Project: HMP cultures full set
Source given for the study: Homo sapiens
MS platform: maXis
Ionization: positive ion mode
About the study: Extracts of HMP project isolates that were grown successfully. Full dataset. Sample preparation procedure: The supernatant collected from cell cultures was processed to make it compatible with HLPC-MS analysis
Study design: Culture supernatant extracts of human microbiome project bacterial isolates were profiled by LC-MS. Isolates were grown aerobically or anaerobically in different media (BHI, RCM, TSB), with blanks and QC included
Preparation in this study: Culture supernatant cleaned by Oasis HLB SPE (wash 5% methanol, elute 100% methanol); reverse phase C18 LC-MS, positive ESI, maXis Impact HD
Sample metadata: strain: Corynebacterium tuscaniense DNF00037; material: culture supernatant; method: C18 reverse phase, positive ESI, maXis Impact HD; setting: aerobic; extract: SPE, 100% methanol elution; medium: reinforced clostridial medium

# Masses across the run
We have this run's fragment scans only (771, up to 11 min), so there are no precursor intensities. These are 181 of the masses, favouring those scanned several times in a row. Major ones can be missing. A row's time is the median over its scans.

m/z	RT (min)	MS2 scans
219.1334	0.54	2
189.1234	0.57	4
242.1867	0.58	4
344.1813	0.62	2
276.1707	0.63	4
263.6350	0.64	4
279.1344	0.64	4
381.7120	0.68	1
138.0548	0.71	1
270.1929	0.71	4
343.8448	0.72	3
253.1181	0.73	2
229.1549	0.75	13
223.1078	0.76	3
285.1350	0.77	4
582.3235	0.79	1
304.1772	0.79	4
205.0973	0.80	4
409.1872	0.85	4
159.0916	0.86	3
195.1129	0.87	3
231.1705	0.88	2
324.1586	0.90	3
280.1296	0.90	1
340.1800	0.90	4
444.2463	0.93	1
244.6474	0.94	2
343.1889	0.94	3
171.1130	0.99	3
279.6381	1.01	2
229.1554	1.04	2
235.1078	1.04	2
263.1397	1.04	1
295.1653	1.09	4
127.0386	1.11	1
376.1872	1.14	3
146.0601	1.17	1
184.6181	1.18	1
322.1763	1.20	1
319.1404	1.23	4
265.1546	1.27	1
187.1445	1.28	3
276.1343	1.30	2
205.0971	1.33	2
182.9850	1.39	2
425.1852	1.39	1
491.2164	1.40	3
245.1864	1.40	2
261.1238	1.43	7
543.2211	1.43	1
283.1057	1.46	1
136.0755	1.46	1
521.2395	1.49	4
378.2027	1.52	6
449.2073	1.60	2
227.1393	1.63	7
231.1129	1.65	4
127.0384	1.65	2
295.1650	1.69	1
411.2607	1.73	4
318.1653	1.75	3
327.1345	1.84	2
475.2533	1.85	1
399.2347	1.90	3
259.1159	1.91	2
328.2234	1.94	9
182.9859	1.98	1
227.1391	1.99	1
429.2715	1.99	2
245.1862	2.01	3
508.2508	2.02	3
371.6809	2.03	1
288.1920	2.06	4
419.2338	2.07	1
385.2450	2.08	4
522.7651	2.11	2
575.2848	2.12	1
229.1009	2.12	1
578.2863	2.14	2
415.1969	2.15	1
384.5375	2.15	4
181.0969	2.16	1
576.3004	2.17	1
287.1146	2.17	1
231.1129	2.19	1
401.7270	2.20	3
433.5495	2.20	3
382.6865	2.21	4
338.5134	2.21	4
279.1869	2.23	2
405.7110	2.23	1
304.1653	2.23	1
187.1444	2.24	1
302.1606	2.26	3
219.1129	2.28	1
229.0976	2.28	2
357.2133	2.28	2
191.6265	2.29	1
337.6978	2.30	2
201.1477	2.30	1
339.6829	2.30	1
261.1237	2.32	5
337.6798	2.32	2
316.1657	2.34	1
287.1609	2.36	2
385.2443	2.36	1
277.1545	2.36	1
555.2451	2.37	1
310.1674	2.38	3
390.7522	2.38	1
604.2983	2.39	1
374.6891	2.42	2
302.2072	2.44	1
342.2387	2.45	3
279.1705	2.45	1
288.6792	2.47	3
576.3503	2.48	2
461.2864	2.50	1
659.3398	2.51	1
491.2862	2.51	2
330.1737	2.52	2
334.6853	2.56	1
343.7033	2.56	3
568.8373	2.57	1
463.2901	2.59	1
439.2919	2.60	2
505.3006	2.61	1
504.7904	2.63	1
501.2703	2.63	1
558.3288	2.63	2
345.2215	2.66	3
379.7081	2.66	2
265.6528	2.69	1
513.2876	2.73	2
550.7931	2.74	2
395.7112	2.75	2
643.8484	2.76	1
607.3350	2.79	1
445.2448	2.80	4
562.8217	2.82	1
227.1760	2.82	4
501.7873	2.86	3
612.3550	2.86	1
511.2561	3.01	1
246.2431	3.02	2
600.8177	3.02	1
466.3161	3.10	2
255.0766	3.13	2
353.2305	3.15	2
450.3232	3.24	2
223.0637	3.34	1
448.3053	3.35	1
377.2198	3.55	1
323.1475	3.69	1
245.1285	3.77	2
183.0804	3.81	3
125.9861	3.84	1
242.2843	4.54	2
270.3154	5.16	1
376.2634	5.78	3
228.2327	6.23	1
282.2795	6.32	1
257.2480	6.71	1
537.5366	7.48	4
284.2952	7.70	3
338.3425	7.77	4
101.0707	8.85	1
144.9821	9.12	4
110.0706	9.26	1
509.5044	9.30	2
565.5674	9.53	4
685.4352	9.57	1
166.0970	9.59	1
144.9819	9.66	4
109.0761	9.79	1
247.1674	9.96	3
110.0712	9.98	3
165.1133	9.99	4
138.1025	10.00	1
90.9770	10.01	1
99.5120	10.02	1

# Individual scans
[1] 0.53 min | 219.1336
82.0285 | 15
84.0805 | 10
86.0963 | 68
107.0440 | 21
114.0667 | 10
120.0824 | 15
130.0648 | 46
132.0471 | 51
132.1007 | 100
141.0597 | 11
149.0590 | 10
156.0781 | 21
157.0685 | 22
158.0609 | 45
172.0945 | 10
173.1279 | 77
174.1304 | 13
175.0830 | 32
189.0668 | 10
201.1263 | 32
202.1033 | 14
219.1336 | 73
Tentatively Serylleucine, CC(C)CC(NC(=O)C(N)CO)C(=O)O or a related isomer (C9H18N2O4, [M+H]+). Confidence 0.58.
Peak formulas, by exact mass: 219.1336: precursor | 173.1279: C8H17N2O2+ (CH2O2 lost) | 132.1007: C6H14NO2+ (C3H5NO2 lost) | 130.0648: C9H8N+ | 107.0440: C2H7N2O3+ | 86.0963: C5H12N+ | 84.0805: C5H10N+ | 82.0285: C4H4NO+
Candidates for C9H18N2O4 [M+H]+, with the chance of each: Serylleucine, CC(C)CC(NC(=O)C(N)CO)C(=O)O 0.23 | Ser-Ile, CCC(C)C(NC(=O)C(N)CO)C(=O)O 0.05 | other 0.72

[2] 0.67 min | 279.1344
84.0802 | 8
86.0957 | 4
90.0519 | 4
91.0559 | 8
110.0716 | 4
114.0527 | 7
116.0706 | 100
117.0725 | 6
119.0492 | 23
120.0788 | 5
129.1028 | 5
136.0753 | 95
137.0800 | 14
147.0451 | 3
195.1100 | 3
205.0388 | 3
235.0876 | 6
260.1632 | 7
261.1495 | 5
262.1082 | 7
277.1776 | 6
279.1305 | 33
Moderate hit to tyrosyl-proline, NC(Cc1ccc(O)cc1)C(=O)N1CCCC1C(=O)O; C14H18N2O4 as [M+H]+. The formula is firmer than the structure.
Peak formulas, by exact mass: 279.1305: precursor | 262.1082: C14H16NO4+ (NH3 lost) | 136.0753: C8H10NO+ | 119.0492: C8H7O+ | 116.0706: C5H10NO2+ | 86.0957: C5H12N+ | 84.0802: C5H10N+

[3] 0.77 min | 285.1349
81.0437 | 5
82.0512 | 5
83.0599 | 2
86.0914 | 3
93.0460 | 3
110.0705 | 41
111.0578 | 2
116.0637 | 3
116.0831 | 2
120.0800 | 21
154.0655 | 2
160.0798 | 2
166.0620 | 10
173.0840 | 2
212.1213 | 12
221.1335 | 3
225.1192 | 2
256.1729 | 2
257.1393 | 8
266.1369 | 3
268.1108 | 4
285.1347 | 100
Tentatively CYCLO(-HIS-PHE), O=C1NC(Cc2cnc[nH]2)C(=O)NC1Cc1ccccc1 or a related isomer (C15H16N4O2, [M+H]+). Confidence 0.67. Class: Carboxylic acids and derivatives.
Peak formulas, by exact mass: 285.1347: precursor | 257.1393: C14H17N4O+ (CO lost) | 166.0620: C7H8N3O2+ | 154.0655: C11H8N+ | 110.0705: C5H8N3+ | 83.0599: C4H7N2+ | 81.0437: C4H5N2+

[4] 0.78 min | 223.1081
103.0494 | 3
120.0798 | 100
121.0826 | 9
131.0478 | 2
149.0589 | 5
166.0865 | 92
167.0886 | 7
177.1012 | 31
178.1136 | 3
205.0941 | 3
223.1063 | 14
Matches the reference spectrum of Glycyl-L-phenylalanine. Formula C11H14N2O3, ion [M+H]+, structure c1cccc(CC(NC(=O)CN)C(=O)O)c1. (Organic acids and derivatives > Carboxylic acids and derivatives).
Peak formulas, by exact mass: 223.1063: precursor | 177.1012: C10H13N2O+ (CH2O2 lost) | 166.0865: C9H12NO2+ (C2H3NO lost) | 149.0589: C9H9O2+ (C2H6N2O lost) | 131.0478: C9H7O+ (C2H8N2O2 lost) | 103.0494: C3H7N2O2+

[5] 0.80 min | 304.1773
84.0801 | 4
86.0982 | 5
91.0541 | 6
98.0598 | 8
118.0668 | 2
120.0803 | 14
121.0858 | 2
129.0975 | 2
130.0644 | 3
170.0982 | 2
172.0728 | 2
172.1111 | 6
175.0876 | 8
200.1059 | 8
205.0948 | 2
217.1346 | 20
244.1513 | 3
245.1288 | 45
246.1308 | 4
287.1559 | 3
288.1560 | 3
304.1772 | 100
[M+H]+ of C15H21N5O2; probably N=C(N)NCCCC1NC(=O)C(Cc2ccccc2)NC1=O or a near isomer. Confidence 0.77.
Peak formulas, by exact mass: 304.1772: precursor | 245.1288: C14H17N2O2+ (CH5N3 lost) | 217.1346: C13H17N2O+ (C2H5N3O lost) | 200.1059: C13H14NO+ | 172.1111: C12H14N+ | 130.0644: C9H8N+ | 98.0598: C5H8NO+ | 91.0541: C7H7+ | 84.0801: C5H10N+

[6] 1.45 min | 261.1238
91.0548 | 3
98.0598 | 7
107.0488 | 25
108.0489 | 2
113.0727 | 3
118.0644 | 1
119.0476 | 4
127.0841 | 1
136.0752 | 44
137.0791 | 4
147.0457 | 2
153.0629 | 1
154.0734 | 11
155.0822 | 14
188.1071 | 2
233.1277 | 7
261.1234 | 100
Tentative: cyclo(tyrosyl-prolyl) (C14H16N2O3, [M+H]+), C12CCCN1C(=O)C(Cc1ccc(O)cc1)N=C2O, or a close isomer. (Organic acids and derivatives > Carboxylic acids and derivatives).
Peak formulas, by exact mass: 261.1234: precursor | 233.1277: C13H17N2O2+ (CO lost) | 188.1071: C12H14NO+ (C2H3NO2 lost) | 155.0822: C7H11N2O2+ | 154.0734: C7H10N2O2+• | 136.0752: C8H10NO+ | 118.0644: C8H8N+ | 107.0488: C7H7O+ | 98.0598: C5H8NO+ | 91.0548: C7H7+

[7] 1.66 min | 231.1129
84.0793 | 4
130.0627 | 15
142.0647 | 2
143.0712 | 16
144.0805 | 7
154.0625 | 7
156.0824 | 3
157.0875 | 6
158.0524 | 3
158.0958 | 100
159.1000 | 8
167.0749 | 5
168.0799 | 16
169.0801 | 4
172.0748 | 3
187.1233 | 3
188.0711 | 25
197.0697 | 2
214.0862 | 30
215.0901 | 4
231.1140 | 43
Tentative: Tetrahydroharman-3-carboxylic acid (C13H14N2O2, [M+H]+), CC1NC(C(=O)O)Cc2c1[nH]c1ccccc21, or a close isomer. Class: Alkaloids and derivatives / Harmala alkaloids.
Peak formulas, by exact mass: 231.1140: precursor | 214.0862: C13H12NO2+ (NH3 lost) | 188.0711: C11H10NO2+ (C2H5N lost) | 168.0799: C12H10N+ (CH5NO2 lost) | 158.0958: C11H12N+ (C2H3NO2 lost) | 144.0805: C10H10N+ (C3H5NO2 lost)

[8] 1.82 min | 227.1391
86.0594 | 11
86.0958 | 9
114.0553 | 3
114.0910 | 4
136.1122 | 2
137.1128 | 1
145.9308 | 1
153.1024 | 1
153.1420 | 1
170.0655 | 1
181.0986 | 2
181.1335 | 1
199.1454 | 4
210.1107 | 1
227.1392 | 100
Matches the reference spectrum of cyclo(L-Leu-L-4-Hyp). Formula C11H18N2O3, ion [M+H]+, structure CC(C)CC1NC(=O)C2CC(O)CN2C1=O. A positional isomer or stereoisomer could give the same spectrum.
Peak formulas, by exact mass: 227.1392: precursor | 181.1335: C10H17N2O+ (CH2O2 lost) | 136.1122: C9H14N+ (C2H5NO3 lost) | 114.0910: C6H12NO+ | 114.0553: C5H8NO2+ | 86.0958: C5H12N+ | 86.0594: C4H8NO+

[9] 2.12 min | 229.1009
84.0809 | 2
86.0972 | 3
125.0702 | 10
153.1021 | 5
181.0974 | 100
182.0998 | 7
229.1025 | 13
Tentatively cyclo(methionylpropyl), CSCCC1NC(=O)C2CCCN2C1=O or a related isomer (C10H16N2O2S, [M+H]+). Confidence 0.59.
Peak formulas, by exact mass: 229.1025: precursor | 181.0974: C9H13N2O2+ (CH4S lost) | 153.1021: C8H13N2O+ (C2H4OS lost) | 125.0702: C6H9N2O+

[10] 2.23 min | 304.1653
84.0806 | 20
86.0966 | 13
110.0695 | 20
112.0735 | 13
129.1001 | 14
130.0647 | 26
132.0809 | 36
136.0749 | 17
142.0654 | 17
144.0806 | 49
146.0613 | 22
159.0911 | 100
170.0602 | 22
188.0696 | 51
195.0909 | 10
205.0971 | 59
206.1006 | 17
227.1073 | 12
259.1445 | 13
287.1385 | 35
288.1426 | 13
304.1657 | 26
Tentatively tryptophylvaline, CC(C)C(NC(=O)C(N)Cc1c[nH]c2ccccc12)C(=O)O or a related isomer (C16H21N3O3, [M+H]+). Confidence 0.54.
Peak formulas, by exact mass: 304.1657: precursor | 287.1385: C16H19N2O3+ (NH3 lost) | 259.1445: C15H19N2O2+ (CH3NO lost) | 227.1073: C15H15O2+ (CH7N3O lost) | 205.0971: C11H13N2O2+ (C5H9NO lost) | 195.0909: C13H11N2+ | 188.0696: C11H10NO2+ | 170.0602: C11H8NO+ | 159.0911: C10H11N2+ | 144.0806: C10H10N+ | 142.0654: C10H8N+ | 136.0749: C8H10NO+ | 132.0809: C9H10N+ | 130.0647: C9H8N+ | 86.0966: C5H12N+ | 84.0806: C5H10N+

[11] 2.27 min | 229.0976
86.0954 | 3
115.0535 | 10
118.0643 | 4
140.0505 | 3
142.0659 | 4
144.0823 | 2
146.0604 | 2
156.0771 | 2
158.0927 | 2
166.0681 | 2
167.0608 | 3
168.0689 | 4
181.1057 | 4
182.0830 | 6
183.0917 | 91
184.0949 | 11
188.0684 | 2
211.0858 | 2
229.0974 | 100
Likely CC1=NC(C(=O)O)Cc2c1[nH]c1ccccc21 (C13H12N2O2, [M+H]+). Confidence 0.71.
Peak formulas, by exact mass: 229.0974: precursor | 183.0917: C12H11N2+ (CH2O2 lost) | 142.0659: C10H8N+ (C3H5NO2 lost) | 118.0643: C8H8N+ | 115.0535: C9H7+
Candidates for C13H12N2O2 [M+H]+, with the chance of each: CC1=NC(C(=O)O)Cc2c1[nH]c1ccccc21 0.71 | other 0.29

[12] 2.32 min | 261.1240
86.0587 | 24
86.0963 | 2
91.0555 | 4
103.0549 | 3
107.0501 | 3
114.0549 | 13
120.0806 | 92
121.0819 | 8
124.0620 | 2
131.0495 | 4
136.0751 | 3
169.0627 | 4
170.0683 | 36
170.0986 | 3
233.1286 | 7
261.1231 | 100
C14H16N2O3, [M+H]+: cyclo(Phe-4-Hyp) or an isomer (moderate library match). O=C1NC(Cc2ccccc2)C(=O)N2CC(O)CC12. Compound class: Organic acids and derivatives > Carboxylic acids and derivatives.
Peak formulas, by exact mass: 261.1231: precursor | 233.1286: C13H17N2O2+ (CO lost) | 170.0683: C7H10N2O3+• | 131.0495: C9H7O+ | 114.0549: C5H8NO2+ | 103.0549: C8H7+

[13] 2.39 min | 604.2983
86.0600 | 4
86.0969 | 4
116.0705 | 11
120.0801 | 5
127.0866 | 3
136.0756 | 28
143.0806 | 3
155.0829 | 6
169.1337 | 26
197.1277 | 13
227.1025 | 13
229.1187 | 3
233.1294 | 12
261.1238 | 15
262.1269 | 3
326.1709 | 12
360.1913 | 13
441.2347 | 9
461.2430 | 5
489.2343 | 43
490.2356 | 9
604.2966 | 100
[M+H]+ of C29H41N5O9; probably beta-casochemotide-1, CC(C)C(NC(=O)C1CCCN1C(=O)C(N)Cc1ccc(O)cc1)C(=O)NC(CCC(=O)O)C(=O)N1CCCC1C(=O)O or a near isomer. Confidence 0.76. Class: Polypeptides.
Peak formulas, by exact mass: 604.2966: precursor | 489.2343: C24H33N4O7+ | 461.2430: C28H33N2O4+ | 360.1913: C19H26N3O4+ | 326.1709: C15H24N3O5+ | 261.1238: C14H17N2O3+ | 233.1294: C13H17N2O2+ | 229.1187: C10H17N2O4+ | 227.1025: C10H15N2O4+ | 197.1277: C10H17N2O2+ | 169.1337: C9H17N2O+ | 143.0806: C6H11N2O2+ | 136.0756: C8H10NO+ | 127.0866: C6H11N2O+ | 116.0705: C5H10NO2+ | 86.0969: C5H12N+ | 86.0600: C4H8NO+

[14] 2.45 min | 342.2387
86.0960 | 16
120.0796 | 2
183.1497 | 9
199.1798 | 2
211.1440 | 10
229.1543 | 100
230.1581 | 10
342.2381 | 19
diprotin A, C17H31N3O4, [M+H]+, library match (level 2). SMILES CCC(C)C(N)C(=O)N1CCCC1C(=O)NC(C(=O)O)C(C)CC Stereochemistry is not determined. Compound class: Organic acids and derivatives > Carboxylic acids and derivatives.
Peak formulas, by exact mass: 342.2381: precursor | 229.1543: C11H21N2O3+ | 211.1440: C11H19N2O2+ | 183.1497: C10H19N2O+ | 86.0960: C5H12N+

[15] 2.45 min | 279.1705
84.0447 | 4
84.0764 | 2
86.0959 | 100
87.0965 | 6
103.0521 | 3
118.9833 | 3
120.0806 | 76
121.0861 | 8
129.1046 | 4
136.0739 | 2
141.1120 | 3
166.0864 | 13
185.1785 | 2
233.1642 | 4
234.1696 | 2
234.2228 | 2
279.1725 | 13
[M+H]+ of C15H22N2O3. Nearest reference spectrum H-Leu-Phe-OH, CC(C)CC(N)C(=O)NC(Cc1ccccc1)C(=O)O; the fit is partial, so an isomer is as likely. Compound class: Carboxylic acids and derivatives.
Peak formulas, by exact mass: 279.1725: precursor | 166.0864: C9H12NO2+ | 86.0959: C5H12N+ | 84.0447: C4H6NO+

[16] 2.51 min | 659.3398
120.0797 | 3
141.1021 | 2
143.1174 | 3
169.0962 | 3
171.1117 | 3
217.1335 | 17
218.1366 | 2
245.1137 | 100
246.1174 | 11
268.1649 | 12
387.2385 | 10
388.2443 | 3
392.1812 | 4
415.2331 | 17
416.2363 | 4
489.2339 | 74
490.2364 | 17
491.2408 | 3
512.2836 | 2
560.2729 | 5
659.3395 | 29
[M+H]+ of C32H46N6O9; probably CC(NC(=O)C(N)C(C)C)C(=O)N1CCCC1C(=O)NC(Cc1ccccc1)C(=O)N1CCCC1C(=O)NC(CCC(=O)O)C(=O)O or a near isomer. Confidence 0.79. Class: Carboxylic acids and derivatives.
Peak formulas, by exact mass: 659.3395: precursor | 392.1812: C19H26N3O6+ | 268.1649: C13H22N3O3+ | 217.1335: C13H17N2O+

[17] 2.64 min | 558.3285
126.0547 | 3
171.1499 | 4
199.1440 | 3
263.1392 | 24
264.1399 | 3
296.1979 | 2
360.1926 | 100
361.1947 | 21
[M+H]+ of C29H43N5O6; probably CC(C)C(N)C(=O)NC(C(=O)N1CCCC1C(=O)N1CCCC1C(=O)NC(Cc1ccccc1)C(=O)O)C(C)C or a near isomer. Confidence 0.78.
Peak formulas, by exact mass: 360.1926: C19H26N3O4+ | 263.1392: C14H19N2O3+

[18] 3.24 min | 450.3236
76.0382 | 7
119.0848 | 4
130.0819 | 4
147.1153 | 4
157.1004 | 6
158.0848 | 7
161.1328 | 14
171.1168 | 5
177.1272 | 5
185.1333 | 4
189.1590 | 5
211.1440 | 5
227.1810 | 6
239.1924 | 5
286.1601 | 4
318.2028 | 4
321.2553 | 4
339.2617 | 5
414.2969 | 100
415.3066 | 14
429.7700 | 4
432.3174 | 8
[M+H]+ of C26H43NO5: Glycoursodeoxycholic acid, CC(CCC(=O)NCC(=O)O)C1CCC2C3C(O)CC4CC(O)CCC4(C)C3CCC12C, or an isomer much like it. Confidence 0.93. Class: Steroids and steroid derivatives.
Peak formulas, by exact mass: 415.3066: C26H41NO3+• | 414.2969: C26H40NO3+ (2 H2O lost) | 321.2553: C24H33+ | 185.1333: C14H17+ | 177.1272: C12H17O+ | 171.1168: C13H15+ | 161.1328: C12H17+ | 157.1004: C12H13+ | 147.1153: C11H15+ | 119.0848: C9H11+ | 76.0382: C2H6NO2+

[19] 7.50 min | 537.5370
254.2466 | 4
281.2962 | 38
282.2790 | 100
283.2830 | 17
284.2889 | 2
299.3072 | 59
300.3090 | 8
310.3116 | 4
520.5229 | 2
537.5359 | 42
Tentatively N-[2-(hexadecanoylamino)ethyl]hexadecanamide, CCCCCCCCCCCCCCCC(=O)NCCNC(=O)CCCCCCCCCCCCCCC or a related isomer (C34H68N2O2, [M+H]+). Confidence 0.67. Class: Fatty Acyls.
Peak formulas, by exact mass: 537.5359: precursor | 310.3116: C20H40NO+ | 299.3072: C18H39N2O+ | 282.2790: C18H36NO+ | 281.2962: C18H37N2+ | 254.2466: C16H32NO+

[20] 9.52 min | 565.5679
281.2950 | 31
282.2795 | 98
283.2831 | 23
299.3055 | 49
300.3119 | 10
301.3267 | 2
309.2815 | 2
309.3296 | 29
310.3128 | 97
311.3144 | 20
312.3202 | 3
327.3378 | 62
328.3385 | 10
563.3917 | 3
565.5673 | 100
[M+H]+ of C36H72N2O2; probably N-[2-(hexadecanoylamino)ethyl]octadecanamide, CCCCCCCCCCCCCCCCCC(=O)NCCNC(=O)CCCCCCCCCCCCCCC or a near isomer. A better scan would help confirm this. Confidence 0.74.
Peak formulas, by exact mass: 565.5673: precursor | 327.3378: C20H43N2O+ | 299.3055: C18H39N2O+ | 282.2795: C18H36NO+ | 281.2950: C18H37N2+

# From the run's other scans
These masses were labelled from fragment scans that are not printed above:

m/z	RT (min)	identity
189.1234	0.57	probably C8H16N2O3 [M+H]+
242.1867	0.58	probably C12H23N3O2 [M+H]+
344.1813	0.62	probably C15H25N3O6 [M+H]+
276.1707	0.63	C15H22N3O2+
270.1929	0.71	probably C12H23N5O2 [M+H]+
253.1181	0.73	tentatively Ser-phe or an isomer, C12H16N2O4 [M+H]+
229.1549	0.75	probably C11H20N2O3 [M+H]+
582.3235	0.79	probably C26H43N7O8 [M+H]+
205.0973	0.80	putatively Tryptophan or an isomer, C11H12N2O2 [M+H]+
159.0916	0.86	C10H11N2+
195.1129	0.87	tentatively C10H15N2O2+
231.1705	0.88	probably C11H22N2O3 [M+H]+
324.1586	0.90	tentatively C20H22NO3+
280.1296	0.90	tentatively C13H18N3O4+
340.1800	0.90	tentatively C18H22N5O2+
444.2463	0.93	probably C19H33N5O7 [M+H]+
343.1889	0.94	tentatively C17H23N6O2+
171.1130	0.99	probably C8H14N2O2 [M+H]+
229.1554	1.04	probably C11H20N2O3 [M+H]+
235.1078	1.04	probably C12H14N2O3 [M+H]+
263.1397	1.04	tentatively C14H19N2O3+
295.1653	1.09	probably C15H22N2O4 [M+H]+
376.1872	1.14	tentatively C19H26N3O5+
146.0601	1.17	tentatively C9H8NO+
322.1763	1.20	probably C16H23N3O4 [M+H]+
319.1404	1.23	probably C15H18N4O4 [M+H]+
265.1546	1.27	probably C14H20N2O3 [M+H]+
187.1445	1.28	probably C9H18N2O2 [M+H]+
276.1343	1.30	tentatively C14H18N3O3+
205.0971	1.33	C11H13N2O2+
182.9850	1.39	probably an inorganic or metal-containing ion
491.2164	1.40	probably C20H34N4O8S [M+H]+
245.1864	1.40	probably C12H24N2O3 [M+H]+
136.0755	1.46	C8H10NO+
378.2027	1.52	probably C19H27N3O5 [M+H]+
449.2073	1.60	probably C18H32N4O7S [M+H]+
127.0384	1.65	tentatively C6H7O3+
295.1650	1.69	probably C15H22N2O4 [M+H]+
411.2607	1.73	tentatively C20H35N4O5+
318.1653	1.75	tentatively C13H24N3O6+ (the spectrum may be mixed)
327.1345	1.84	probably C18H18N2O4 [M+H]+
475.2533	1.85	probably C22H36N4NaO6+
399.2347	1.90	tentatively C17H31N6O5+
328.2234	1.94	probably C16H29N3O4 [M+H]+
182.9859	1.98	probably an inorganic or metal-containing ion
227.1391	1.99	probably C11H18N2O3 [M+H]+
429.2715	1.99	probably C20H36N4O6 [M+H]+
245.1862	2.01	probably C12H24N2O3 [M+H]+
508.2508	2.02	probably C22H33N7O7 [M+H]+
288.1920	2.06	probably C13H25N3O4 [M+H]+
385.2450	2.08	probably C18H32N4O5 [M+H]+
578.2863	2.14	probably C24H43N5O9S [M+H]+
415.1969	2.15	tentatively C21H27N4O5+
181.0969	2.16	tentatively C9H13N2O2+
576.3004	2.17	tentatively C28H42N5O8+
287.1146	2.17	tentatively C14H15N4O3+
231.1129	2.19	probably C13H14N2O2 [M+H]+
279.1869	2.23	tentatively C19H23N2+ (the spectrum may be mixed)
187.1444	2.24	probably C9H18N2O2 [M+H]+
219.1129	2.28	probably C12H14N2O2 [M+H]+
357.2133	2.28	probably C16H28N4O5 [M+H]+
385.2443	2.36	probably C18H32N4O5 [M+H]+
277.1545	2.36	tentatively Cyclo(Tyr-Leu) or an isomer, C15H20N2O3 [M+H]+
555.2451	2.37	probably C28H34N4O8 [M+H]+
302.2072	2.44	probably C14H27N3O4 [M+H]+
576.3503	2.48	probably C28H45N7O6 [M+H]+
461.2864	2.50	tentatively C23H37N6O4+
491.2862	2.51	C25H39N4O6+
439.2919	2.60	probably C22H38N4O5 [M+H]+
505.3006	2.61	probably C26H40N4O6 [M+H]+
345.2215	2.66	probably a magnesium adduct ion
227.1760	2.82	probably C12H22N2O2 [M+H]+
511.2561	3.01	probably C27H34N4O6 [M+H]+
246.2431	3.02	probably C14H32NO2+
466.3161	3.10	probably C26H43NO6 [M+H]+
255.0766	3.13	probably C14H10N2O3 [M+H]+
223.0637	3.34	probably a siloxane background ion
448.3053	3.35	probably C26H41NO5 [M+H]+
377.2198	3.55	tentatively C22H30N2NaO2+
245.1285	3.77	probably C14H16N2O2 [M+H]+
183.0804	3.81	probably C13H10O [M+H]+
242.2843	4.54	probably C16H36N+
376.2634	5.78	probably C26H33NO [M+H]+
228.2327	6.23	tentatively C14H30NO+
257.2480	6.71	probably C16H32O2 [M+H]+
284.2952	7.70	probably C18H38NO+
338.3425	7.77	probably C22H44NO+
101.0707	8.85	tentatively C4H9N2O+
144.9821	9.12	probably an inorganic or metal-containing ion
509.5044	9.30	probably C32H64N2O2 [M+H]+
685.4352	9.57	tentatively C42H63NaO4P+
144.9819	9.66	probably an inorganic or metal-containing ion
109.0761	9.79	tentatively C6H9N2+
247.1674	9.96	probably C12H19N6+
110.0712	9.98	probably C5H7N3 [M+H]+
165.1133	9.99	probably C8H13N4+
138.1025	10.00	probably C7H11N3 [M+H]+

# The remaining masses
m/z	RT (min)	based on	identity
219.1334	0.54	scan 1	tentatively Serylleucine or an isomer, C9H18N2O4 [M+H]+
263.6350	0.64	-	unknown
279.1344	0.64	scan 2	tentatively tyrosyl-proline or an isomer, C14H18N2O4 [M+H]+
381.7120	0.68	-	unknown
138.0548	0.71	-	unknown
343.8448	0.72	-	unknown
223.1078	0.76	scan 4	putatively Glycyl-L-phenylalanine, C11H14N2O3 [M+H]+
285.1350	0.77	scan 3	tentatively CYCLO(-HIS-PHE) or an isomer, C15H16N4O2 [M+H]+
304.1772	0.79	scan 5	likely N=C(N)NCCCC1NC(=O)C(Cc2ccccc2)NC1=O or an isomer, C15H21N5O2 [M+H]+
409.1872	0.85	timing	probably [2M+H]+ of the molecule that gives 205.0973 (putatively Tryptophan or an isomer)
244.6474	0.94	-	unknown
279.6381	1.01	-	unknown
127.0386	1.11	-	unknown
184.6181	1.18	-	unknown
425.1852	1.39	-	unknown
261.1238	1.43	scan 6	tentatively cyclo(tyrosyl-prolyl) or an isomer, C14H16N2O3 [M+H]+
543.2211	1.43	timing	probably [2M+Na]+ of the molecule that gives 261.1238 (tentatively cyclo(tyrosyl-prolyl) or an isomer)
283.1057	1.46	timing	probably [M+Na]+ of the molecule that gives 261.1238 (tentatively cyclo(tyrosyl-prolyl) or an isomer)
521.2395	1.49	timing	probably [2M+H]+ of the molecule that gives 261.1238 (tentatively cyclo(tyrosyl-prolyl) or an isomer)
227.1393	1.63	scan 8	putatively cyclo(L-Leu-L-4-Hyp) or an isomer, C11H18N2O3 [M+H]+
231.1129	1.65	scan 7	tentatively Tetrahydroharman-3-carboxylic acid or an isomer, C13H14N2O2 [M+H]+
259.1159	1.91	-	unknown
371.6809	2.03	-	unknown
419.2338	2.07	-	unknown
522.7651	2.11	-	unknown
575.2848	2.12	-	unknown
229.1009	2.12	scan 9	tentatively cyclo(methionylpropyl) or an isomer, C10H16N2O2S [M+H]+
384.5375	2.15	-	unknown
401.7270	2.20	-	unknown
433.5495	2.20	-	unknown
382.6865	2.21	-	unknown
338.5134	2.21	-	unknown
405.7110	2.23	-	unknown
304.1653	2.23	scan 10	tentatively tryptophylvaline or an isomer, C16H21N3O3 [M+H]+
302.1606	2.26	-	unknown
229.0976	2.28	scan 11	likely CC1=NC(C(=O)O)Cc2c1[nH]c1ccccc21, C13H12N2O2 [M+H]+
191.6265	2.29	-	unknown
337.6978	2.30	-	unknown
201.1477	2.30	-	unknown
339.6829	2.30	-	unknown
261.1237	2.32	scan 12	tentatively cyclo(Phe-4-Hyp) or an isomer, C14H16N2O3 [M+H]+
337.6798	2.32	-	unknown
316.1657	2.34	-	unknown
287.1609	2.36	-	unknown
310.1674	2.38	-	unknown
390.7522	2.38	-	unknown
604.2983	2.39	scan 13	likely beta-casochemotide-1 or an isomer, C29H41N5O9 [M+H]+
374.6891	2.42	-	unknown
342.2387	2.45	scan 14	putatively diprotin A or an isomer, C17H31N3O4 [M+H]+
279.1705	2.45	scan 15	tentatively H-Leu-Phe-OH or an isomer, C15H22N2O3 [M+H]+
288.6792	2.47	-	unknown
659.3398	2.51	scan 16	likely CC(NC(=O)C(N)C(C)C)C(=O)N1CCCC1C(=O)NC(Cc1ccccc1)C(=O)N1CCCC1C(=O)NC(CCC(=O)O)C(=O)O or an isomer, C32H46N6O9 [M+H]+
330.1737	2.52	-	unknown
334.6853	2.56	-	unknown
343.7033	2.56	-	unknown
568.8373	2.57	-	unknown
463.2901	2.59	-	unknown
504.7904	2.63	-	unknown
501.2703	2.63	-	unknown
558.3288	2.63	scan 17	likely CC(C)C(N)C(=O)NC(C(=O)N1CCCC1C(=O)N1CCCC1C(=O)NC(Cc1ccccc1)C(=O)O)C(C)C or an isomer, C29H43N5O6 [M+H]+
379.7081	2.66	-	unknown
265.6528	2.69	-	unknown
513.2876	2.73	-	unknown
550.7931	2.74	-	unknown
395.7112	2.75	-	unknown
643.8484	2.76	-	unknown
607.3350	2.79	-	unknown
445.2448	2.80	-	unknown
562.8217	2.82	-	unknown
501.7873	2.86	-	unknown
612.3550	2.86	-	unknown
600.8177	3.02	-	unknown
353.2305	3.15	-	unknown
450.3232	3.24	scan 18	Glycoursodeoxycholic acid or an isomer, C26H43NO5 [M+H]+
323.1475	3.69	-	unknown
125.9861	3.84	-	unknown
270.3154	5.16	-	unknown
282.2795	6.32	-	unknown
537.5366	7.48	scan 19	tentatively N-[2-(hexadecanoylamino)ethyl]hexadecanamide or an isomer, C34H68N2O2 [M+H]+, usually a lab contaminant
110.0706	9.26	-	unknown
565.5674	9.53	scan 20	likely N-[2-(hexadecanoylamino)ethyl]octadecanamide or an isomer, C36H72N2O2 [M+H]+, usually a lab contaminant
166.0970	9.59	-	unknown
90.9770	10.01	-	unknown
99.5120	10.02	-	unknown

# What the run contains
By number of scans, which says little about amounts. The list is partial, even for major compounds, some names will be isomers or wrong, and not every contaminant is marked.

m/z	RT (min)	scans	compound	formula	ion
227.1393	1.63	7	putatively cyclo(L-Leu-L-4-Hyp) or an isomer	C11H18N2O3	[M+H]+
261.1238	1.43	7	tentatively cyclo(tyrosyl-prolyl) or an isomer	C14H16N2O3	[M+H]+
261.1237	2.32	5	tentatively cyclo(Phe-4-Hyp) or an isomer	C14H16N2O3	[M+H]+
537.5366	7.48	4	tentatively N-[2-(hexadecanoylamino)ethyl]hexadecanamide or an isomer, usually a lab contaminant	C34H68N2O2	[M+H]+
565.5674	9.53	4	likely N-[2-(hexadecanoylamino)ethyl]octadecanamide or an isomer, usually a lab contaminant	C36H72N2O2	[M+H]+
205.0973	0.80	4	putatively Tryptophan or an isomer	C11H12N2O2	[M+H]+
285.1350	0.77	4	tentatively CYCLO(-HIS-PHE) or an isomer	C15H16N4O2	[M+H]+
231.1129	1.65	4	tentatively Tetrahydroharman-3-carboxylic acid or an isomer	C13H14N2O2	[M+H]+
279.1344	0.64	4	tentatively tyrosyl-proline or an isomer	C14H18N2O4	[M+H]+
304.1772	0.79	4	likely N=C(N)NCCCC1NC(=O)C(Cc2ccccc2)NC1=O or an isomer	C15H21N5O2	[M+H]+
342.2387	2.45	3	putatively diprotin A or an isomer	C17H31N3O4	[M+H]+
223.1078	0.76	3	putatively Glycyl-L-phenylalanine	C11H14N2O3	[M+H]+
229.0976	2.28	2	likely CC1=NC(C(=O)O)Cc2c1[nH]c1ccccc21	C13H12N2O2	[M+H]+
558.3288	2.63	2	likely CC(C)C(N)C(=O)NC(C(=O)N1CCCC1C(=O)N1CCCC1C(=O)NC(Cc1ccccc1)C(=O)O)C(C)C or an isomer	C29H43N5O6	[M+H]+
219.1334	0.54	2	tentatively Serylleucine or an isomer	C9H18N2O4	[M+H]+
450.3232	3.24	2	Glycoursodeoxycholic acid or an isomer	C26H43NO5	[M+H]+
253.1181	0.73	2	tentatively Ser-phe or an isomer	C12H16N2O4	[M+H]+
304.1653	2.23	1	tentatively tryptophylvaline or an isomer	C16H21N3O3	[M+H]+
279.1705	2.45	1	tentatively H-Leu-Phe-OH or an isomer	C15H22N2O3	[M+H]+
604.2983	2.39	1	likely beta-casochemotide-1 or an isomer	C29H41N5O9	[M+H]+
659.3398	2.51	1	likely CC(NC(=O)C(N)C(C)C)C(=O)N1CCCC1C(=O)NC(Cc1ccccc1)C(=O)N1CCCC1C(=O)NC(CCC(=O)O)C(=O)O or an isomer	C32H46N6O9	[M+H]+
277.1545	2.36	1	tentatively Cyclo(Tyr-Leu) or an isomer	C15H20N2O3	[M+H]+
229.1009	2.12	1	tentatively cyclo(methionylpropyl) or an isomer	C10H16N2O2S	[M+H]+